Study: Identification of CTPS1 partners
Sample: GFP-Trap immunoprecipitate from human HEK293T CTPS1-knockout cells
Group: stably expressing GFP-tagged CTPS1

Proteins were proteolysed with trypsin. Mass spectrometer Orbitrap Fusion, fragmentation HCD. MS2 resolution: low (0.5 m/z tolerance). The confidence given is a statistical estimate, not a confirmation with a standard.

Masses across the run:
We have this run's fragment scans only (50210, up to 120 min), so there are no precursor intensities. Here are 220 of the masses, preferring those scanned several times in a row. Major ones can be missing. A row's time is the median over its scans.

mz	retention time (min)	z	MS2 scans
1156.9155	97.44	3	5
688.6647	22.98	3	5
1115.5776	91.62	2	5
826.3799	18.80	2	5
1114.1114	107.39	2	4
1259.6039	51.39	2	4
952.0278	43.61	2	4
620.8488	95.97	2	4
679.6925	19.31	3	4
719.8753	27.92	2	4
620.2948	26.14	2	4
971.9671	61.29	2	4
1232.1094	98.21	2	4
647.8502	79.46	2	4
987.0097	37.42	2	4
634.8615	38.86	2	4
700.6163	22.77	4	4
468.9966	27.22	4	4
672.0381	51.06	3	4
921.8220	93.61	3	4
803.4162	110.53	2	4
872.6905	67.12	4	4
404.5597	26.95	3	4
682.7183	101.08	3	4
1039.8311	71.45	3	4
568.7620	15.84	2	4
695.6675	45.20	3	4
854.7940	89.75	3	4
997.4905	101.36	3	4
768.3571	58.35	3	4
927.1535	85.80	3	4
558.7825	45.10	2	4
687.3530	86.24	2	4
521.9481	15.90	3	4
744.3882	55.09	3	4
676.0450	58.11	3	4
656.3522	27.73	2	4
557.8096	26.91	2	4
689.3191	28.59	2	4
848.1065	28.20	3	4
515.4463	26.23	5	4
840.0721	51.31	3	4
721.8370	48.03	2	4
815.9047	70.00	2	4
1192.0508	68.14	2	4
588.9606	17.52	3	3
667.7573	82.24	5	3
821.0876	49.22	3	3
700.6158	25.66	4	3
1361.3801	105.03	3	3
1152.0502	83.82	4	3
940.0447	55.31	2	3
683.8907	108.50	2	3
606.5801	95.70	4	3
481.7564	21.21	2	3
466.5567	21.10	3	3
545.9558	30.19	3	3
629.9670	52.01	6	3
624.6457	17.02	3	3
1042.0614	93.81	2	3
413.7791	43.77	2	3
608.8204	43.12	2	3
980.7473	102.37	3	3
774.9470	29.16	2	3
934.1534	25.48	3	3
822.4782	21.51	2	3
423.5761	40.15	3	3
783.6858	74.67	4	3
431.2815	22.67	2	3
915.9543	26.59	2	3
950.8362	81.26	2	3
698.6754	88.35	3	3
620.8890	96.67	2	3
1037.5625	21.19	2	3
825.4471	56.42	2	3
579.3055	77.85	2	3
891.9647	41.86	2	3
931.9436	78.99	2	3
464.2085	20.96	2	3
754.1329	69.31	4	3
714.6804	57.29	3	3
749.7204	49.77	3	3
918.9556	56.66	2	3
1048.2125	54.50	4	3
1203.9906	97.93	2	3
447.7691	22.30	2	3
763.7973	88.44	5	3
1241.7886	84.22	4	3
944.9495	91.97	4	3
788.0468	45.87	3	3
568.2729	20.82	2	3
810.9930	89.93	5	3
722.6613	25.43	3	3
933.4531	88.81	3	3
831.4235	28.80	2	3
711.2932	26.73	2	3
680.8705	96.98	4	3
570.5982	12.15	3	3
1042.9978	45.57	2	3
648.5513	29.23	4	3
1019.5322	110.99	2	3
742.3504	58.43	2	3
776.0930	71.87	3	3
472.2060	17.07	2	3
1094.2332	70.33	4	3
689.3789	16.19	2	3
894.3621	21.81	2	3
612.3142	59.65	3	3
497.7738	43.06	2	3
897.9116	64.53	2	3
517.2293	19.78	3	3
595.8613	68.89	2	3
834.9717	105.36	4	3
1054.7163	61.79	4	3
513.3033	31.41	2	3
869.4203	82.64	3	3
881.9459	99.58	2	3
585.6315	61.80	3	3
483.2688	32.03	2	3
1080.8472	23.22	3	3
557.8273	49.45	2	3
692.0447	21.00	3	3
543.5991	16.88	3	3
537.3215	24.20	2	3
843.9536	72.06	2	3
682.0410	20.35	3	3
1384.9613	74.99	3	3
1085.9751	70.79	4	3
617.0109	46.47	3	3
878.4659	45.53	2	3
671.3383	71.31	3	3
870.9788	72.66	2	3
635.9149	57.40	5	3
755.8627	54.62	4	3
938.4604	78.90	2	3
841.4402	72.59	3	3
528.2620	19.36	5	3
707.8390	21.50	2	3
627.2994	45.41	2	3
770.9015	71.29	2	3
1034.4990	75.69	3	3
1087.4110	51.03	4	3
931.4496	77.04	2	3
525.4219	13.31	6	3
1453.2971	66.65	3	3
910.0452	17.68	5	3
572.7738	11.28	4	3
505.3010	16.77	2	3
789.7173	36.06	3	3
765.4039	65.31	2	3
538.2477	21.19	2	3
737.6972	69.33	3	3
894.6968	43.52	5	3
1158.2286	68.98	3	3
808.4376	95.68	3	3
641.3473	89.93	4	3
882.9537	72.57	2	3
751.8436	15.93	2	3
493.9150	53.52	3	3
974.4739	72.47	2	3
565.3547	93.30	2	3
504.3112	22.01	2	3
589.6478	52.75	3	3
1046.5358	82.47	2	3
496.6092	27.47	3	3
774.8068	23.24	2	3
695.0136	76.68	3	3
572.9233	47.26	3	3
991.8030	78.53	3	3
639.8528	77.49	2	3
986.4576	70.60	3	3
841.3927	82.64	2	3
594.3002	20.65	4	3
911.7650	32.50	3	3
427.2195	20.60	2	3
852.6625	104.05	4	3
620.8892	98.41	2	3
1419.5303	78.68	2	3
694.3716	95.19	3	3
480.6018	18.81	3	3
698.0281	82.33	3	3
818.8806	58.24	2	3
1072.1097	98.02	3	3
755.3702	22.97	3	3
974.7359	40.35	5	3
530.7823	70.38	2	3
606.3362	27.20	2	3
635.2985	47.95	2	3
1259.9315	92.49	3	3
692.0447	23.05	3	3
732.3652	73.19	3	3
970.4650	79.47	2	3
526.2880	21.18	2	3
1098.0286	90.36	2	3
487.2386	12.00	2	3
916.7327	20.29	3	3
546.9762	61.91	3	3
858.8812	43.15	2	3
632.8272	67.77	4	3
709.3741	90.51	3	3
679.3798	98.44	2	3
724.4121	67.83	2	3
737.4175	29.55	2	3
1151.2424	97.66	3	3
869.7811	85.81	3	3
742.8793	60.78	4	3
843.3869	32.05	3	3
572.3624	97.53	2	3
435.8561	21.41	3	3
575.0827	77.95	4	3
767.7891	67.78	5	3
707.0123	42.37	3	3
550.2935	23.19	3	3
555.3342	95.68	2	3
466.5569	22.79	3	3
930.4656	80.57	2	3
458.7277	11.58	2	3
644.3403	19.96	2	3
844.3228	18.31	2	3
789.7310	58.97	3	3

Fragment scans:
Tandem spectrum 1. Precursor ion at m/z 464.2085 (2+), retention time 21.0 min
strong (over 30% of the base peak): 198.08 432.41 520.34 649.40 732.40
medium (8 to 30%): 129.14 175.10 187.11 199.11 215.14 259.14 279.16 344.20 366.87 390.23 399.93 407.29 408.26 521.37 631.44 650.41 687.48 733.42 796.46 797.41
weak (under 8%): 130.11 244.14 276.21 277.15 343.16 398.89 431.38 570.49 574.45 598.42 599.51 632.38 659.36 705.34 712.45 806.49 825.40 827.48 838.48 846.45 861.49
Peak labels: {"y1": 175.10, "y2-NH3": 259.14, "y2": 276.21, "b2": 279.16, "b3-H2O or y3-NH3": 390.23, "y6^2": 398.89, "y3": 407.29, "y4": 520.34, "y5-H2O": 631.44, "y5": 649.40, "y5+i": 650.41, "y6": 796.46, "y6+i": 797.41}
Best candidate: MM[Oxidation]EIMTR
P(correct): 0.95
From: Small ribosomal subunit protein eS1 (RPS3A, P61247)

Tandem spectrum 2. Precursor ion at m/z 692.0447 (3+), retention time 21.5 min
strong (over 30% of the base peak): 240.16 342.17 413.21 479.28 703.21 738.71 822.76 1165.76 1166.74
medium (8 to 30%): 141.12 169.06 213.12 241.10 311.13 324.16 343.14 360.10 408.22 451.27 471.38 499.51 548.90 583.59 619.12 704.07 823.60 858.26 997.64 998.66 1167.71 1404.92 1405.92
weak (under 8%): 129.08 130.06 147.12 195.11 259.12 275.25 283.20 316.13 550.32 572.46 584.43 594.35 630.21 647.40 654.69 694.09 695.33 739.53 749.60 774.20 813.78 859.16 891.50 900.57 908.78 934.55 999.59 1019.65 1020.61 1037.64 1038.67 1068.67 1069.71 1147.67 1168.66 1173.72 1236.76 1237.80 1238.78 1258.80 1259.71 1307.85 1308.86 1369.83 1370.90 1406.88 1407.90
Peak labels: {"y1": 147.12, "b2": 259.12, "y2": 275.25, "b3-H2O": 342.17, "b3": 360.10, "y12^3 or b4-H2O": 413.21, "y8^2": 451.27, "y4": 471.38, "y9^2": 499.51, "y17^3": 548.90, "y5": 572.46, "y11^2": 583.59, "y12^2": 619.12, "y13^2": 654.69, "y14-H2O^2": 694.09, "y14^2": 703.21, "y15^2": 738.71, "y16^2": 774.20, "y17^2": 822.76, "y18^2": 858.26, "y8": 900.57, "y19^2": 908.78, "y9": 997.64, "y9+i": 998.66, "y10": 1068.67, "y10+i": 1069.71, "y11": 1165.76, "y11+i": 1166.74, "y12": 1236.76, "y12+i": 1237.80, "y13": 1307.85, "y13+i": 1308.86, "y14": 1404.92, "y14+i": 1405.92}
Best candidate: [Acetyl]-SETAPAAPAAPAPAEKTPVKK
P(correct): 0.99
From: Histone H1.4 (H1-4, P10412)

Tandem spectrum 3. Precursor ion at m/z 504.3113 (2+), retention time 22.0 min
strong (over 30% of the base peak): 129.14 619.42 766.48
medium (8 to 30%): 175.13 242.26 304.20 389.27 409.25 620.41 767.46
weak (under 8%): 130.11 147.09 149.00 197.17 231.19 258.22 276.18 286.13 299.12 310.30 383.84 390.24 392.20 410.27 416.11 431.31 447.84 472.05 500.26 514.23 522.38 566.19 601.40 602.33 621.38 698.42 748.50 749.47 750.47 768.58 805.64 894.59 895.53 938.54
Peak labels: {"y1": 175.13, "b2": 242.26, "y5^2": 310.30, "y6^2": 383.84, "b3": 389.27, "b3+i": 390.24, "y3-NH3": 392.20, "y3": 409.25, "y3+i": 410.27, "y7^2": 447.84, "y4": 522.38, "y5-H2O": 601.40, "y5-NH3": 602.33, "y5": 619.42, "y5+i": 620.41, "y6-H2O": 748.50, "y6-NH3": 749.47, "y6-NH3+i": 750.47, "y6": 766.48, "y6+i": 767.46, "y7": 894.59, "y7+i": 895.53}
Best candidate: IKFPLPHR
P(correct): 0.99
From: Large ribosomal subunit protein eL20 (RPL18A, Q02543)

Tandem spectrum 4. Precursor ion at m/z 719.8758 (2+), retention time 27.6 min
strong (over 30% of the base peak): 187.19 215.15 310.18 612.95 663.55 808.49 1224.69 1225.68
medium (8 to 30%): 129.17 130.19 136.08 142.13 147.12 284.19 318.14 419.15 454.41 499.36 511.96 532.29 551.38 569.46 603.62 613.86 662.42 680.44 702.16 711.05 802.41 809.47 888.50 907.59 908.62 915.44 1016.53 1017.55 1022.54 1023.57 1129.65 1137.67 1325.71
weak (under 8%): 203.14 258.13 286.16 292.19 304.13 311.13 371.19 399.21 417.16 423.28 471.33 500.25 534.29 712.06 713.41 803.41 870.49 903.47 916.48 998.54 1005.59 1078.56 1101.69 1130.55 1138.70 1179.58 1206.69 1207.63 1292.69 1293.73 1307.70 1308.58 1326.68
Peak labels: {"y1-H2O": 129.17, "imm. Y": 136.08, "y1": 147.12, "a2": 187.19, "b2": 215.15, "b3-H2O": 284.19, "y2-H2O": 292.19, "y2": 310.18, "b4-H2O": 399.21, "b4": 417.16, "y3": 423.28, "y7^2": 454.41, "y8^2": 511.96, "b5": 532.29, "y4-NH3": 534.29, "y4": 551.38, "y9^2": 569.46, "y10^2": 612.95, "y5-H2O": 662.42, "y11^2": 663.55, "y5": 680.44, "p-H2O^2": 711.05, "y6": 808.49, "y6+i": 809.47, "b8-H2O": 870.49, "b8": 888.50, "y7": 907.59, "y7+i": 908.62, "b9-H2O": 998.54, "y8-NH3": 1005.59, "b9": 1016.53, "b9+i": 1017.55, "y8": 1022.54, "y8+i": 1023.57, "a10": 1101.69, "b10": 1129.65, "b10+i": 1130.55, "y9": 1137.67, "y9+i": 1138.70, "y10-H2O": 1206.69, "y10": 1224.69, "y10+i": 1225.68, "b11": 1292.69, "b11+i": 1293.73, "y11-H2O": 1307.70, "y11-NH3": 1308.58, "y11": 1325.71, "y11+i": 1326.68}
Best candidate: LTSDDVKEQIYK
P(correct): 0.99
From: Small ribosomal subunit protein uS15 (RPS13, P62277)

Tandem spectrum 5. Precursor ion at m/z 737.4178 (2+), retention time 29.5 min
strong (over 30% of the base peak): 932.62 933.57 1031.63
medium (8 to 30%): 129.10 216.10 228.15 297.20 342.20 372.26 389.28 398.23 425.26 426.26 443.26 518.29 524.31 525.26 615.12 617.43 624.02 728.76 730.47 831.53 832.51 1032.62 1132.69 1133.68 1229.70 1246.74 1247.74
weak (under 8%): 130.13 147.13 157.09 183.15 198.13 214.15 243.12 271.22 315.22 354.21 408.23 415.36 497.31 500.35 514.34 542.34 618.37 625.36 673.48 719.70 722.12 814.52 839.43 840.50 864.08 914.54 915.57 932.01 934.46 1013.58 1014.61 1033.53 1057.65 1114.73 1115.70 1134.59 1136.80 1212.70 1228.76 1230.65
Peak labels: {"b2": 129.10, "y1": 147.13, "b3": 228.15, "b4": 342.20, "y3-NH3": 372.26, "y3": 389.28, "a5": 415.36, "b5-H2O": 425.26, "b5": 443.26, "y4-H2O": 500.35, "a6": 514.34, "y4": 518.29, "b6-H2O": 524.31, "b6": 542.34, "y11-H2O^2": 615.12, "y5": 617.43, "y5+i": 618.37, "y11^2": 624.02, "b7-H2O": 625.36, "y12^2": 673.48, "p-H2O^2": 728.76, "y6": 730.47, "y7-NH3": 814.52, "y7": 831.53, "y7+i": 832.51, "b9-H2O": 839.43, "b9-NH3": 840.50, "y8-H2O": 914.54, "y8-NH3": 915.57, "y8": 932.62, "y8+i": 933.57, "y9-H2O": 1013.58, "y9-NH3": 1014.61, "y9": 1031.63, "y9+i": 1032.62, "a11": 1057.65, "y10-H2O": 1114.73, "y10": 1132.69, "y10+i": 1133.68, "y11-H2O": 1228.76, "y11-NH3": 1229.70, "y11-NH3+i": 1230.65, "y11": 1246.74, "y11+i": 1247.74}
Best candidate: AGVNTVTTLVENKK
P(correct): 0.99
From: Large ribosomal subunit protein eL8 (RPL7A, P62424)

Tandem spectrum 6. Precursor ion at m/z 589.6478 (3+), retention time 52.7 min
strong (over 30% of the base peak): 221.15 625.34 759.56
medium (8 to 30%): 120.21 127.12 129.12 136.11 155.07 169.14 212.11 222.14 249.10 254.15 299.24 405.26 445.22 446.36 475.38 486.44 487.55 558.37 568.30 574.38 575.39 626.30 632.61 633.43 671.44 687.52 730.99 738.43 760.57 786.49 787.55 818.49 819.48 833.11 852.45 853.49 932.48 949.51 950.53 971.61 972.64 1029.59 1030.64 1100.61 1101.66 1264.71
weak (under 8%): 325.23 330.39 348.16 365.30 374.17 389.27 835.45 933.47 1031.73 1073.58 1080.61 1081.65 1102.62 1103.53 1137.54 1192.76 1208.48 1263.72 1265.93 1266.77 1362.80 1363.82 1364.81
Peak labels: {"imm. F": 120.21, "y1-H2O": 129.12, "imm. Y": 136.11, "y3": 348.16, "y4": 405.26, "y9^2": 475.38, "y5": 568.30, "b5": 574.38, "y6": 625.34, "y6+i": 626.30, "b6": 687.52, "y7": 738.43, "b7": 818.49, "b7+i": 819.48, "y8-NH3": 835.45, "y8": 852.45, "y9-NH3": 932.48, "y9-NH3+i": 933.47, "y9": 949.51, "y9+i": 950.53, "b9": 1029.59, "b9+i": 1030.64, "y10": 1080.61, "y10+i": 1081.65, "b12": 1362.80}
Best candidate: FKGQILMPNIGYGSNK
P(correct): 0.99
From: Large ribosomal subunit protein eL32 (RPL32, P62910)

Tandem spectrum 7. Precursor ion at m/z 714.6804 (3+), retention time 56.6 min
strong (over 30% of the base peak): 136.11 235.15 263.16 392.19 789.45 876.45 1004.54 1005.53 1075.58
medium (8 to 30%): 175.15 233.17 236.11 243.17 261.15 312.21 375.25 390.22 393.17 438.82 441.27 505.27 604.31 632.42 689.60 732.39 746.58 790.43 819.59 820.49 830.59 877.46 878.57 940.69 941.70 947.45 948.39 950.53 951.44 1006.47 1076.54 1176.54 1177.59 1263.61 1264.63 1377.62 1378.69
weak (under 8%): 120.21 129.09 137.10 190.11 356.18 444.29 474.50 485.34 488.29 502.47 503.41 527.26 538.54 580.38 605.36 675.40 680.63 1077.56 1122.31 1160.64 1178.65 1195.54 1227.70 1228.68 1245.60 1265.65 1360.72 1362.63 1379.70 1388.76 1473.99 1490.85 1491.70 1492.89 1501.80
Peak labels: {"imm. F": 120.21, "imm. Y": 136.11, "y1": 175.15, "a2": 235.15, "b2": 263.16, "y2": 312.21, "b3": 392.19, "b3+i": 393.17, "y8^2": 438.82, "y3": 441.27, "y9^2": 474.50, "b4-NH3": 488.29, "b4": 505.27, "y11^2": 538.54, "y4": 604.31, "y4+i": 605.36, "y13^2": 632.42, "y5": 675.40, "y14^2": 689.60, "y6": 732.39, "y7": 789.45, "y7+i": 790.43, "y16^2": 819.59, "y8": 876.45, "y8+i": 877.46, "y18^2": 940.69, "y9": 947.45, "y9+i": 948.39, "y10": 1004.54, "y10+i": 1005.53, "y11": 1075.58, "y11+i": 1076.54, "y12": 1176.54, "y12+i": 1177.59, "b11": 1195.54, "y13-H2O": 1245.60, "y13": 1263.61, "y13+i": 1264.63, "y14": 1377.62, "y14+i": 1378.69, "y15": 1490.85, "y15+i": 1491.70}
Best candidate: YVELFLNSTAGASGGAYEHR
P(correct): 0.99
From: Heterogeneous nuclear ribonucleoprotein H (HNRNPH1, P31943)

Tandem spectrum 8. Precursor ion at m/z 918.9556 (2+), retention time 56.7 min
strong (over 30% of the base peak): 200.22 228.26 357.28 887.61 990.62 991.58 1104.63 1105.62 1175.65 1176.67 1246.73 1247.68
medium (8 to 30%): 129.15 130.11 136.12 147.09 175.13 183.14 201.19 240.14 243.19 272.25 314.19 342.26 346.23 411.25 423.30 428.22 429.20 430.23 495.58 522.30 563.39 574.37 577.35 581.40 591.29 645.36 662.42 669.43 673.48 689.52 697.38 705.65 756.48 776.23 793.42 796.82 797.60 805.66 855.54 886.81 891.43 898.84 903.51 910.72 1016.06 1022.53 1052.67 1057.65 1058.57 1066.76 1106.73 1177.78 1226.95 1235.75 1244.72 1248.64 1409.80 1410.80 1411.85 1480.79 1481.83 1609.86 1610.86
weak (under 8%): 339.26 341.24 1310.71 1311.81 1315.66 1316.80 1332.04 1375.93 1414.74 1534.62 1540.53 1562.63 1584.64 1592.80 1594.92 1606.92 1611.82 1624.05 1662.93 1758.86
Peak labels: {"imm. Y": 136.12, "y1": 175.13, "a2": 200.22, "b2": 228.26, "b3-H2O": 339.26, "b3": 357.28, "b4-NH3": 411.25, "y3": 423.30, "b4": 428.22, "b4+i": 429.20, "y4": 522.30, "a5": 563.39, "b5-NH3": 574.37, "b5": 591.29, "b6-NH3": 645.36, "b6": 662.42, "y5": 669.43, "y12^2": 705.65, "y6": 756.48, "y14^2": 805.66, "y8": 990.62, "y8+i": 991.58, "y9": 1104.63, "y9+i": 1105.62, "y10": 1175.65, "y10+i": 1176.67, "y11": 1246.73, "y11+i": 1247.68, "b12": 1315.66, "y12": 1409.80, "y12+i": 1410.80, "b13": 1414.74, "y13": 1480.79, "y13+i": 1481.83, "y14-NH3": 1592.80, "y14": 1609.86, "y14+i": 1610.86, "b15": 1662.93}
Best candidate: NLEAYAANPHSFVFTR
P(correct): 0.99
From: Suppressor of SWI4 1 homolog (PPAN, Q9NQ55)

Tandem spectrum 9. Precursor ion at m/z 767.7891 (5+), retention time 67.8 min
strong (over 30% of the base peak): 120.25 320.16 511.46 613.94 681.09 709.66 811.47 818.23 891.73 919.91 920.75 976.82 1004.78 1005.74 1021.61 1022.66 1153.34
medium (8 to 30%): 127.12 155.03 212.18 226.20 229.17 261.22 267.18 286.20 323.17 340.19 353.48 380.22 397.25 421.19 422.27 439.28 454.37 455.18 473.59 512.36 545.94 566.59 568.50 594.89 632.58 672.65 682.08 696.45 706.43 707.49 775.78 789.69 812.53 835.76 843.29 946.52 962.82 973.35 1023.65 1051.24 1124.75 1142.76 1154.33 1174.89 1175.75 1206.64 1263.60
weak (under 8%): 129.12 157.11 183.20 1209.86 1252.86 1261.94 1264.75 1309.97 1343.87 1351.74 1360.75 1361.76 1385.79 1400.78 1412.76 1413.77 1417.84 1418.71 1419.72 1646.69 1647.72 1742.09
Peak labels: {"imm. F": 120.25, "y1-H2O": 129.12, "b2-H2O": 155.03, "y2": 261.22, "b3": 320.16, "a4": 439.28, "y4": 511.46, "y4+i": 512.36, "y12^2": 632.58, "y13^2": 681.09, "y6": 696.45, "y14^2": 709.66, "y7": 811.47, "y7+i": 812.53, "b8": 946.52, "y9": 1021.61, "b20^2": 1051.24, "b21^2": 1124.75, "b22^2": 1153.34, "y11": 1206.64, "b23^2": 1209.86, "y12": 1263.60, "y12+i": 1264.75, "y13": 1360.75, "y13+i": 1361.76, "y14-NH3": 1400.78, "b12": 1412.76, "b12+i": 1413.77, "y14": 1417.84, "y14+i": 1418.71, "b14": 1646.69, "b14+i": 1647.72}
Best candidate: GDFFPPERPQQLPHGLGGIGM[Oxidation]GLGPGGQPIDANHLNK
P(correct): 0.99
From: Heterogeneous nuclear ribonucleoprotein M (HNRNPM, P52272)

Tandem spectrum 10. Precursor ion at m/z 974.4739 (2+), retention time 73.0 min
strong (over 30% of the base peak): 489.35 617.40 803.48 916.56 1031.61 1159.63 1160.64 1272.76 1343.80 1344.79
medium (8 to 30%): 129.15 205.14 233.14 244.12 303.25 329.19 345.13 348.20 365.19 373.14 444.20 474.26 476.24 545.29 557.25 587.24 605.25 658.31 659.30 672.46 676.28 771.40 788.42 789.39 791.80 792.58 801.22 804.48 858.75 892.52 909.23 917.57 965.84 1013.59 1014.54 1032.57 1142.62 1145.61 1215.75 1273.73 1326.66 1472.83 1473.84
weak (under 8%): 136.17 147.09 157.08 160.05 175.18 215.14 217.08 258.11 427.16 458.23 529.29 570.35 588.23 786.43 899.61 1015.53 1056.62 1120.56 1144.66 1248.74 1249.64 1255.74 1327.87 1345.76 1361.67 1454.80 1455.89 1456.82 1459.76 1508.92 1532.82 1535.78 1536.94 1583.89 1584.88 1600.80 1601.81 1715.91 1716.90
Peak labels: {"y1-H2O": 129.15, "y1": 147.09, "a2": 205.14, "b2-H2O": 215.14, "b2": 233.14, "y2": 303.25, "b3": 348.20, "b4-H2O": 458.23, "b4": 476.24, "y3": 489.35, "b5-H2O": 587.24, "b5": 605.25, "y4": 617.40, "b6-H2O": 658.31, "y10^2": 672.46, "b6": 676.28, "b7-H2O": 771.40, "y5-NH3": 786.43, "b7": 789.39, "y12^2": 801.22, "y5": 803.48, "y5+i": 804.48, "y13^2": 858.75, "y14^2": 909.23, "y6": 916.56, "y6+i": 917.57, "p-H2O^2": 965.84, "y7-H2O": 1013.59, "y7": 1031.61, "y8-NH3": 1142.62, "b10": 1145.61, "y8": 1159.63, "y8+i": 1160.64, "y9-NH3": 1255.74, "y9": 1272.76, "y9+i": 1273.73, "y10-NH3": 1326.66, "y10": 1343.80, "y10+i": 1344.79, "y11-H2O": 1454.80, "y11-NH3": 1455.89, "y11-NH3+i": 1456.82, "b12": 1459.76, "y11": 1472.83, "y11+i": 1473.84, "y12-NH3": 1583.89, "y12-NH3+i": 1584.88, "y12": 1600.80, "y12+i": 1601.81, "y13": 1715.91, "y13+i": 1716.90}
Best candidate: MTDQEAIQDLWQWRK
P(correct): 0.99
From: Nucleophosmin (NPM1, P06748)

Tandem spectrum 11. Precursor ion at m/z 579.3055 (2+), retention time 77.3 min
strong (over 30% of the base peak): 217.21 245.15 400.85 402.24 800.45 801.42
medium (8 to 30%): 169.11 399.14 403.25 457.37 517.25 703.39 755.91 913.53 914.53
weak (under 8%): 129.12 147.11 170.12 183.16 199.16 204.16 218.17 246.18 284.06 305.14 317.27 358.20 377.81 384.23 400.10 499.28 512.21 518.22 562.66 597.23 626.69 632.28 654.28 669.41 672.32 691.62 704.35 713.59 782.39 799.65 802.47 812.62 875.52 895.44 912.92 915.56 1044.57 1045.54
Peak labels: {"y1-H2O": 129.12, "y1": 147.11, "y2": 204.16, "a2": 217.21, "b2": 245.15, "y3": 305.14, "b3": 358.20, "y4-H2O": 384.23, "y7^2": 400.85, "y4": 402.24, "y4+i": 403.25, "y8^2": 457.37, "y5-H2O": 499.28, "y5": 517.25, "y5+i": 518.22, "y6": 703.39, "y6+i": 704.35, "y7-H2O": 782.39, "y7": 800.45, "y7+i": 801.42, "y8-H2O": 895.44, "y8": 913.53, "y8+i": 914.53, "y9": 1044.57, "y9+i": 1045.54}
Best candidate: IMLPWDPTGK
P(correct): 0.99
From: Small ribosomal subunit protein uS3 (RPS3, P23396)

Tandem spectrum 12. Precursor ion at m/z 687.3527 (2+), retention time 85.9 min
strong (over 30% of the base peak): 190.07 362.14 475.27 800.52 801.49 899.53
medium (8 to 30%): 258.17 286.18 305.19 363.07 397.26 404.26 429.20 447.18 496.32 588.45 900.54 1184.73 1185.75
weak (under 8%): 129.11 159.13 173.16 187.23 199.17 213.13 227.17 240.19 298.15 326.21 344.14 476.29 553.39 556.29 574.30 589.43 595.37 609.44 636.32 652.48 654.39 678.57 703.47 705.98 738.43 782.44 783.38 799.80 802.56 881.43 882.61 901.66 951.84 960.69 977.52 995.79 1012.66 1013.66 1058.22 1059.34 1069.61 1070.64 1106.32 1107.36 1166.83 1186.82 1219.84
Peak labels: {"y1-H2O": 129.11, "b1": 190.07, "y3 or b2": 305.19, "b3-H2O": 344.14, "b3": 362.14, "b3+i": 363.07, "y4": 404.26, "a4": 447.18, "b4 or y5": 475.27, "b5-H2O": 556.29, "b5": 574.30, "y6": 588.45, "y6+i": 589.43, "p-H2O^2": 678.57, "y7": 703.47, "y8-H2O": 782.44, "y8": 800.52, "y8+i": 801.49, "b8-H2O": 881.43, "y9": 899.53, "y9+i": 900.54, "y10": 1012.66, "y10+i": 1013.66, "y12": 1184.73, "y12+i": 1185.75}
Best candidate: [Acetyl]-M[Oxidation]DGIVPDIAVGTK
P(correct): 0.99
From: Polypyrimidine tract-binding protein 1 (PTBP1, P26599)

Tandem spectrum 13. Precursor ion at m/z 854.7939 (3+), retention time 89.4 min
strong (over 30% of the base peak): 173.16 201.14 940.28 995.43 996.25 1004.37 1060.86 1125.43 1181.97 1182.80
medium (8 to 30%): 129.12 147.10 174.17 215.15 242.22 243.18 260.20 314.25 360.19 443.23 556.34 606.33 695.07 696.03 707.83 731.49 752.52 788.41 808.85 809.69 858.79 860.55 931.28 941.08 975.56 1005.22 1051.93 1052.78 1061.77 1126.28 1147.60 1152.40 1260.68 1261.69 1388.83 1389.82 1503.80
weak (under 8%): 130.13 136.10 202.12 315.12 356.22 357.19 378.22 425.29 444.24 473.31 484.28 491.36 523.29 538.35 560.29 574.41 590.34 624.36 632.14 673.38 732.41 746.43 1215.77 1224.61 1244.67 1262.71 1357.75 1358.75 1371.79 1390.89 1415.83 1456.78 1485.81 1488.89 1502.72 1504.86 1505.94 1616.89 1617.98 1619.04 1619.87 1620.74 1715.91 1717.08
Peak labels: {"y1-H2O": 129.12, "imm. Y": 136.10, "y1": 147.10, "a2": 173.16, "b2": 201.14, "y2-H2O": 242.22, "y2-NH3": 243.18, "y2": 260.20, "b3": 314.25, "b4-H2O": 425.29, "b4": 443.23, "b4+i": 444.24, "b5-H2O": 538.35, "b5": 556.34, "y10^2": 574.41, "y12^2": 695.07, "y6": 731.49, "y13^2": 752.52, "y20^3": 788.41, "y14^2": 808.85, "y15^2": 858.79, "y7": 860.55, "y16^2": 940.28, "y8": 975.56, "y17^2": 1004.37, "y18^2": 1060.86, "y19^2": 1125.43, "y10": 1147.60, "b20^2": 1152.40, "y20^2": 1181.97, "y11": 1260.68, "y11+i": 1261.69, "y12": 1388.83, "y12+i": 1389.82, "b12": 1415.83, "y13": 1503.80, "y13+i": 1504.86, "y14": 1616.89, "y14+i": 1617.98, "y15": 1715.91}
Best candidate: TVLELQYVLDKLGDDEVRTDLK
P(correct): 0.99
From: Caprin-1 (CAPRIN1, Q14444)

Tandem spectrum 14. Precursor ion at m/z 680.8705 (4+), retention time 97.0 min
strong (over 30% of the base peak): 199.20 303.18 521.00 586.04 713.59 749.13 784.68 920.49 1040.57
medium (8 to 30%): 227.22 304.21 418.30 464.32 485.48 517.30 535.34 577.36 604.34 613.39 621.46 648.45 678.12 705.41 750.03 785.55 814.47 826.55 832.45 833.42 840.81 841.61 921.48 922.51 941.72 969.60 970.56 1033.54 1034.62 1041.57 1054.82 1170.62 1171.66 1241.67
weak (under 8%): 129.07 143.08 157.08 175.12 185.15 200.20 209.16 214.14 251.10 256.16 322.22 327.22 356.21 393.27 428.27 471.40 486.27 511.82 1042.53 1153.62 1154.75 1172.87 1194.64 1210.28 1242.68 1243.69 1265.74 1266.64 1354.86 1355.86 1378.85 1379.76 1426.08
Peak labels: {"y1-H2O": 157.08, "y1": 175.12, "a2": 199.20, "b2-H2O": 209.16, "b2": 227.22, "y2": 303.18, "b3": 356.21, "y3": 418.30, "b9^2": 485.48, "y4": 517.30, "b10^2": 521.00, "b11^2": 577.36, "y11^2": 586.04, "y5": 604.34, "b5": 613.39, "y12^2": 621.46, "b13^2": 648.45, "y13^2": 678.12, "y6": 705.41, "y14^2": 713.59, "y15^2": 749.13, "y16^2": 784.68, "y8": 833.42, "y17^2": 840.81, "y9": 920.49, "y9+i": 921.48, "b9": 969.60, "b9+i": 970.56, "y10": 1033.54, "y10+i": 1034.62, "b10": 1040.57, "b10+i": 1041.57, "y22^2": 1054.82, "y11": 1170.62, "y11+i": 1171.66, "y12": 1241.67, "y12+i": 1242.68, "y13": 1354.86, "y13+i": 1355.86}
Best candidate: LIEEKGAVEALAAALAHISGATSVDQR
P(correct): 0.99
From: Nucleolar RNA helicase 2 (DDX21, Q9NR30)

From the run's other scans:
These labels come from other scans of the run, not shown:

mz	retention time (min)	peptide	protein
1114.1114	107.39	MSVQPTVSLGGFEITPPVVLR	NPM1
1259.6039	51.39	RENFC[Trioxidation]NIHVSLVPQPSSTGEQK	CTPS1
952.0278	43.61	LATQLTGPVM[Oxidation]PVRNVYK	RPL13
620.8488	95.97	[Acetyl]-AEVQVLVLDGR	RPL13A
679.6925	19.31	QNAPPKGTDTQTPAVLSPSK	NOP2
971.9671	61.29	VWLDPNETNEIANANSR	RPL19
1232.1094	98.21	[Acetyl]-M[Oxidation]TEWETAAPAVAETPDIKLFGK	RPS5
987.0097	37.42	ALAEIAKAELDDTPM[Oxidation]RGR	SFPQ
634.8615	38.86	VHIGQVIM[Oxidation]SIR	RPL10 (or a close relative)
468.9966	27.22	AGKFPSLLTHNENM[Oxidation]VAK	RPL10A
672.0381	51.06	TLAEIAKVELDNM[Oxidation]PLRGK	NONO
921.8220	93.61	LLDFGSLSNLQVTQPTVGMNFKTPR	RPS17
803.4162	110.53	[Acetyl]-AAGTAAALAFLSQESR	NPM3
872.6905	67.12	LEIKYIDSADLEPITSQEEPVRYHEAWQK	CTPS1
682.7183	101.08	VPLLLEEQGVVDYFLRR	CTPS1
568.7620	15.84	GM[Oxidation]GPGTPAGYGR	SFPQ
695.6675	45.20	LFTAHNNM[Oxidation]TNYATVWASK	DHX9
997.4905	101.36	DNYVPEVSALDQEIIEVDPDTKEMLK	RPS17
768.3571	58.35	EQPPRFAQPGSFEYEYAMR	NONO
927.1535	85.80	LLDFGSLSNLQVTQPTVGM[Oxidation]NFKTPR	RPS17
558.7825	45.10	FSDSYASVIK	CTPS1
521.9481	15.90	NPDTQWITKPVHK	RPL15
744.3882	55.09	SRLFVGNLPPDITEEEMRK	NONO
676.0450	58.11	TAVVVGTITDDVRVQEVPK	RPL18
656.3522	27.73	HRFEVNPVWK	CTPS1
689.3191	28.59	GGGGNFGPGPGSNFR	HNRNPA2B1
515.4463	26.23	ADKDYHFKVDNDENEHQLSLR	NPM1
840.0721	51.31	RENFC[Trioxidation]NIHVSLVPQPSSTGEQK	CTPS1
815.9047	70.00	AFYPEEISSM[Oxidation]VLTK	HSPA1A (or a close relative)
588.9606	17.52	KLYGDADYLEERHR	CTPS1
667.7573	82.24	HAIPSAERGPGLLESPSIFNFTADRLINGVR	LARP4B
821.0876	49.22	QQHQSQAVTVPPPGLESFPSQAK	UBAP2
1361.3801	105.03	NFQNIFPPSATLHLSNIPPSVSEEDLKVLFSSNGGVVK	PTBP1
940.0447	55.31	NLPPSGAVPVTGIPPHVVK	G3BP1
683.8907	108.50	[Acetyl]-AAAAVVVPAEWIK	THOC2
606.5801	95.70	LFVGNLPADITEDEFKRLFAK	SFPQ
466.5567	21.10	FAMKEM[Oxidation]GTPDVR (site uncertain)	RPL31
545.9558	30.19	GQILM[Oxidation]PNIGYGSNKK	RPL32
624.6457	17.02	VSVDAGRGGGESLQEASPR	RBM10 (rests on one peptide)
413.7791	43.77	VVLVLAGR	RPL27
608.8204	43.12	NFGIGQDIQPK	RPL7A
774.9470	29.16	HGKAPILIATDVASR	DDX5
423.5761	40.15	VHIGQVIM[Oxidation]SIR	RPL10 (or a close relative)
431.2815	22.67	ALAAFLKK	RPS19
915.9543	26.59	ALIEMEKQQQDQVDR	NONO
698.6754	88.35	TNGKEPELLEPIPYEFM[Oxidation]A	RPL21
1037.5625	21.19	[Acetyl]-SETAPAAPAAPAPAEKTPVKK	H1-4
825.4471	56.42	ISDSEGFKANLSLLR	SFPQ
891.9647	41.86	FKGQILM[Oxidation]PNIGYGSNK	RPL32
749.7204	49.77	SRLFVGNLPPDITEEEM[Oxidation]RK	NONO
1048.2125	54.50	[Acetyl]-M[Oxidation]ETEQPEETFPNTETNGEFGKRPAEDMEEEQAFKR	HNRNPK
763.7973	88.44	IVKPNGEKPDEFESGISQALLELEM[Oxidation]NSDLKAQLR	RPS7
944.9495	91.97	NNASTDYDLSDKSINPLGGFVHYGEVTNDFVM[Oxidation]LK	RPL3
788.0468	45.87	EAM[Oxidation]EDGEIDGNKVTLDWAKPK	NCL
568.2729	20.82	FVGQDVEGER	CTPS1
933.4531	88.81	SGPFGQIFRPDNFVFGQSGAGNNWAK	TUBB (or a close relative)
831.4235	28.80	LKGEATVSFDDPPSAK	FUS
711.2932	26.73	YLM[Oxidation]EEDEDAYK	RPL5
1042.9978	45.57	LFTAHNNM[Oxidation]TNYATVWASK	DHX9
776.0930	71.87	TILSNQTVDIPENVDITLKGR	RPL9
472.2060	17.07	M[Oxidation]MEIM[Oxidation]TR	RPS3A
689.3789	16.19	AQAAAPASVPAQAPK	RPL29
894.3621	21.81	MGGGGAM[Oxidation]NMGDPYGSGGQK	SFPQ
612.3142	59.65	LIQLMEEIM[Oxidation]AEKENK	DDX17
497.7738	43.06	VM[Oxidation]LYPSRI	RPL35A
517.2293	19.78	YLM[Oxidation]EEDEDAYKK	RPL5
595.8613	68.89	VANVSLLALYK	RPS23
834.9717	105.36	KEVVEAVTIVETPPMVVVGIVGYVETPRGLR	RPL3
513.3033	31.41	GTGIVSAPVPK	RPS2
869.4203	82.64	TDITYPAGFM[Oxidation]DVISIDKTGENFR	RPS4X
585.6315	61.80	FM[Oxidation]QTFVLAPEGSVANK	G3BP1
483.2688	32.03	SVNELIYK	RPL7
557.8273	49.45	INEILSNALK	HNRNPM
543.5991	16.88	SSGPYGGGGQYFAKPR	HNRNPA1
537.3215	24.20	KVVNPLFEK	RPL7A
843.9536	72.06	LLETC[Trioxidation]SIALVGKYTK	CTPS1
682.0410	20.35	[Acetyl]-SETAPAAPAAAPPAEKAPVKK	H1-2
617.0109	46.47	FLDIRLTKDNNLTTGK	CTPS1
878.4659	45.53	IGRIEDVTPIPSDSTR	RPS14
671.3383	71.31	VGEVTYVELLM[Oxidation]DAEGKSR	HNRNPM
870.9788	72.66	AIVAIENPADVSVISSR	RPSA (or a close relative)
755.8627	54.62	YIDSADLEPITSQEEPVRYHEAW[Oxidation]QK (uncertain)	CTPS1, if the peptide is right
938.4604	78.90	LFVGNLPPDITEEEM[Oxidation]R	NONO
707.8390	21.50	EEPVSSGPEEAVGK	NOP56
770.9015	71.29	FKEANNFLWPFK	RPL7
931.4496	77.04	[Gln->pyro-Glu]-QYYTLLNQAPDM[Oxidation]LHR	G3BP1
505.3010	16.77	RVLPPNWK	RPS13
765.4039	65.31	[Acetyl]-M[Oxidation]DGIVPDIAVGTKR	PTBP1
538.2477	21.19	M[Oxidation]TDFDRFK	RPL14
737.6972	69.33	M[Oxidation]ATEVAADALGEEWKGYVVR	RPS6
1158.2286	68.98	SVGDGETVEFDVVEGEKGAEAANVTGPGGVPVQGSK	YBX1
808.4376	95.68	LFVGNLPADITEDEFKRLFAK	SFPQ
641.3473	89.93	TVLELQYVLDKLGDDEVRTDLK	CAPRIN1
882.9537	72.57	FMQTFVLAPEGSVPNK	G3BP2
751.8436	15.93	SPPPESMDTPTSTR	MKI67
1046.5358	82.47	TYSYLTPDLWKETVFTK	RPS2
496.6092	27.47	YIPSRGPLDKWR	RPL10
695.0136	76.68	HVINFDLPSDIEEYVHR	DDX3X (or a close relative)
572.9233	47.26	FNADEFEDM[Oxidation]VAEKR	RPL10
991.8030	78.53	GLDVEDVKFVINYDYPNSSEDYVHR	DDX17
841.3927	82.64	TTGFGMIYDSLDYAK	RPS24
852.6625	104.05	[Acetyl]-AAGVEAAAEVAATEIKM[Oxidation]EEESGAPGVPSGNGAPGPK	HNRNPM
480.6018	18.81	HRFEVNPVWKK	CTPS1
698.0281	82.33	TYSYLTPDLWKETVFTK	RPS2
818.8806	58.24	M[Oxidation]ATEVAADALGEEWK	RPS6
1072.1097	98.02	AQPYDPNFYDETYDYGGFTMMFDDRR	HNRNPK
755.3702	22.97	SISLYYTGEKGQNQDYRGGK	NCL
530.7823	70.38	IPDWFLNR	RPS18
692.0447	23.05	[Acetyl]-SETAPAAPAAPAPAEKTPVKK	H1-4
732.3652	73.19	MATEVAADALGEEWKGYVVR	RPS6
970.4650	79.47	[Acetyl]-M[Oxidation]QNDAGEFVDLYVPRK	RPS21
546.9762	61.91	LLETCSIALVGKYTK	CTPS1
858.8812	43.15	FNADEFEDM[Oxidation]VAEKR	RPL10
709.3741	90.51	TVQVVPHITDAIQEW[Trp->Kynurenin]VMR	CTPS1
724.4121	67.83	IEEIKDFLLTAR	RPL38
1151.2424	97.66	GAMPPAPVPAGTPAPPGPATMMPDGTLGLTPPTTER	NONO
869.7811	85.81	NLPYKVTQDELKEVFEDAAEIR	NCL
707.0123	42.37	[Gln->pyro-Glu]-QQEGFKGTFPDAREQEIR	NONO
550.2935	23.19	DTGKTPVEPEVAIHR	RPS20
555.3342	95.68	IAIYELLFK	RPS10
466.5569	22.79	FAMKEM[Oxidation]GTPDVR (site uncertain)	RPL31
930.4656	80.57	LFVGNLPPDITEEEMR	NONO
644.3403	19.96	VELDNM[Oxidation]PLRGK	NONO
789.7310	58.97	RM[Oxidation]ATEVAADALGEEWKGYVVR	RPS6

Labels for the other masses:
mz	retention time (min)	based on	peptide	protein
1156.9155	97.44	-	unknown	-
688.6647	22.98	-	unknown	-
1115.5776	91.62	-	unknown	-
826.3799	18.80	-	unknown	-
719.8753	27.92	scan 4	LTSDDVKEQIYK	RPS13
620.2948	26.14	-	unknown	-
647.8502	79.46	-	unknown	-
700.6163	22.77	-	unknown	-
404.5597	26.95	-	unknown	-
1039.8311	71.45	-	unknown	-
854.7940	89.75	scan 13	TVLELQYVLDKLGDDEVRTDLK	CAPRIN1
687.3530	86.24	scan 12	[Acetyl]-M[Oxidation]DGIVPDIAVGTK	PTBP1
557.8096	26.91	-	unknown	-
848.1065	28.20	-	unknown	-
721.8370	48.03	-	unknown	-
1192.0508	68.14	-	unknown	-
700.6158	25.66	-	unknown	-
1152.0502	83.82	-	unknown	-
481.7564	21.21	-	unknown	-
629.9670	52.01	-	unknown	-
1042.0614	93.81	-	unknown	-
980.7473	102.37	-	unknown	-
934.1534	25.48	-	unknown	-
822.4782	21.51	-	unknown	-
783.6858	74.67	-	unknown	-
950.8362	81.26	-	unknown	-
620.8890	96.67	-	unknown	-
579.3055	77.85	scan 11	IMLPWDPTGK	RPS3
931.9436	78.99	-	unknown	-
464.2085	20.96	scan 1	MM[Oxidation]EIMTR	RPS3A
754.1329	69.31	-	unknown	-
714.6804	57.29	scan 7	YVELFLNSTAGASGGAYEHR	HNRNPH1
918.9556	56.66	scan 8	NLEAYAANPHSFVFTR	PPAN
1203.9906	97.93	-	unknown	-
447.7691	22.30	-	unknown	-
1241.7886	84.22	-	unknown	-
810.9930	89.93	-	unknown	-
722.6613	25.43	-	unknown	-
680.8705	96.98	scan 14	LIEEKGAVEALAAALAHISGATSVDQR	DDX21
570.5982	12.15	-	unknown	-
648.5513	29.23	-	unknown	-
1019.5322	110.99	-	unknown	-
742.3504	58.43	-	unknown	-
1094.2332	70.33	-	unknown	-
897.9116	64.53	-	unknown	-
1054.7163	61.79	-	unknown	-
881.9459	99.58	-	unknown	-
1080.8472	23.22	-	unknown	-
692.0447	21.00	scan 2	[Acetyl]-SETAPAAPAAPAPAEKTPVKK	H1-4
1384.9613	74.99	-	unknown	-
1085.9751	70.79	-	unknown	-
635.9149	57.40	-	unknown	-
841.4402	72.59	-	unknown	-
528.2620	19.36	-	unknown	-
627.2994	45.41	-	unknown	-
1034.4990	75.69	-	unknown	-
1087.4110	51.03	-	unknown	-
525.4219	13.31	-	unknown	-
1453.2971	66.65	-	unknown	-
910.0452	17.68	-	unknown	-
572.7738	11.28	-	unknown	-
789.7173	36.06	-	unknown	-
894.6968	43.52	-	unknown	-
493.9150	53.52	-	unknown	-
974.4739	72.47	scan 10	MTDQEAIQDLWQWRK	NPM1
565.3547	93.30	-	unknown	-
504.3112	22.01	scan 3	IKFPLPHR	RPL18A
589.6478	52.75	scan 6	FKGQILMPNIGYGSNK	RPL32
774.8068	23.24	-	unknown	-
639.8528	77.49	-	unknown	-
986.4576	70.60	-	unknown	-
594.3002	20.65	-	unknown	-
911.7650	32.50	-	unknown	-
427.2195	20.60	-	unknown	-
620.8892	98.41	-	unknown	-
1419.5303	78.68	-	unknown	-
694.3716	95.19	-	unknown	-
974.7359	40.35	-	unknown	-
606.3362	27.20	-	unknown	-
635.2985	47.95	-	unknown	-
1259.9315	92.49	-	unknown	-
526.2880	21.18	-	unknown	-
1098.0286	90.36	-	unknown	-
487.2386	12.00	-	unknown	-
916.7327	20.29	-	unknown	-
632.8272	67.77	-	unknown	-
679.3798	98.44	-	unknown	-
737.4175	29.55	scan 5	AGVNTVTTLVENKK	RPL7A
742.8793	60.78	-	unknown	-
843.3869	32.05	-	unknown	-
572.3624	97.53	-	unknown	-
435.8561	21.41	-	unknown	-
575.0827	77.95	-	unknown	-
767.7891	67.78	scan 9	GDFFPPERPQQLPHGLGGIGM[Oxidation]GLGPGGQPIDANHLNK	HNRNPM
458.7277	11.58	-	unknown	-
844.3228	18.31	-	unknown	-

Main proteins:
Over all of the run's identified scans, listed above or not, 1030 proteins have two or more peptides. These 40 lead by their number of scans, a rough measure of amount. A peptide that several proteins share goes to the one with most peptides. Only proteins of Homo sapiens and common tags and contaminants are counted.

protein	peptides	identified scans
CTP synthase 1 (CTPS1, P17812)	74	683
Non-POU domain-containing octamer-binding protein (NONO, Q15233)	49	473
Proliferation marker protein Ki-67 (MKI67, P46013)	163	362
Nucleophosmin (NPM1, P06748)	26	355
Heterogeneous nuclear ribonucleoprotein M (HNRNPM, P52272)	47	326
Splicing factor, proline- and glutamine-rich (SFPQ, P23246)	54	317
Ras GTPase-activating protein-binding protein 1 (G3BP1, Q13283)	34	162
DNA topoisomerase 2-alpha (TOP2A, P11388)	67	156
Probable ATP-dependent RNA helicase DDX5 (DDX5, P17844)	43	143
Nucleolin (NCL, P19338)	44	138
Large ribosomal subunit protein uL3 (RPL3, P39023)	24	137
Poly [ADP-ribose] polymerase 1 (PARP1, P09874)	55	135
ATP-dependent RNA helicase A (DHX9, Q08211)	48	106
Small ribosomal subunit protein uS3 (RPS3, P23396)	26	102
Large ribosomal subunit protein uL18 (RPL5, P46777)	18	101
Large ribosomal subunit protein uL4 (RPL4, P36578)	34	100
Large ribosomal subunit protein uL14 (RPL23, P62829)	10	97
Polyadenylate-binding protein 1 (PABPC1, P11940)	41	96
Heterogeneous nuclear ribonucleoproteins A2/B1 (HNRNPA2B1, P22626)	23	96
Nucleolar RNA helicase 2 (DDX21, Q9NR30)	43	90
DNA topoisomerase 1 (TOP1, P11387)	33	89
Small ribosomal subunit protein eS7 (RPS7, P62081)	16	84
DNA-directed RNA polymerase I subunit RPA1 (POLR1A, O95602)	50	81
RNA-binding protein FXR1 (FXR1, P51114)	36	81
Probable ATP-dependent RNA helicase DDX17 (DDX17, Q92841)	32	81
RNA cytidine acetyltransferase (NAT10, Q9H0A0)	44	80
CTP synthase 2 (CTPS2, Q9NRF8)	30	79
Heat shock cognate 71 kDa protein (HSPA8, P11142)	34	77
Polypyrimidine tract-binding protein 1 (PTBP1, P26599)	24	75
Small ribosomal subunit protein eS1 (RPS3A, P61247)	20	75
Small ribosomal subunit protein eS17 (RPS17, P08708)	9	75
Mediator of DNA damage checkpoint protein 1 (MDC1, Q14676)	49	73
Large ribosomal subunit protein eL21 (RPL21, P46778)	12	73
DNA topoisomerase 2-beta (TOP2B, Q02880)	42	72
La-related protein 1 (LARP1, Q6PKG0)	41	69
Large ribosomal subunit protein uL1 (RPL10A, P62906)	18	68
Protein RRP5 homolog (PDCD11, Q14690)	44	67
Nucleolar protein 56 (NOP56, O00567)	29	67
Large ribosomal subunit protein uL23 (RPL23A, P62750)	16	67
Large ribosomal subunit protein uL6 (RPL9, P32969)	20	66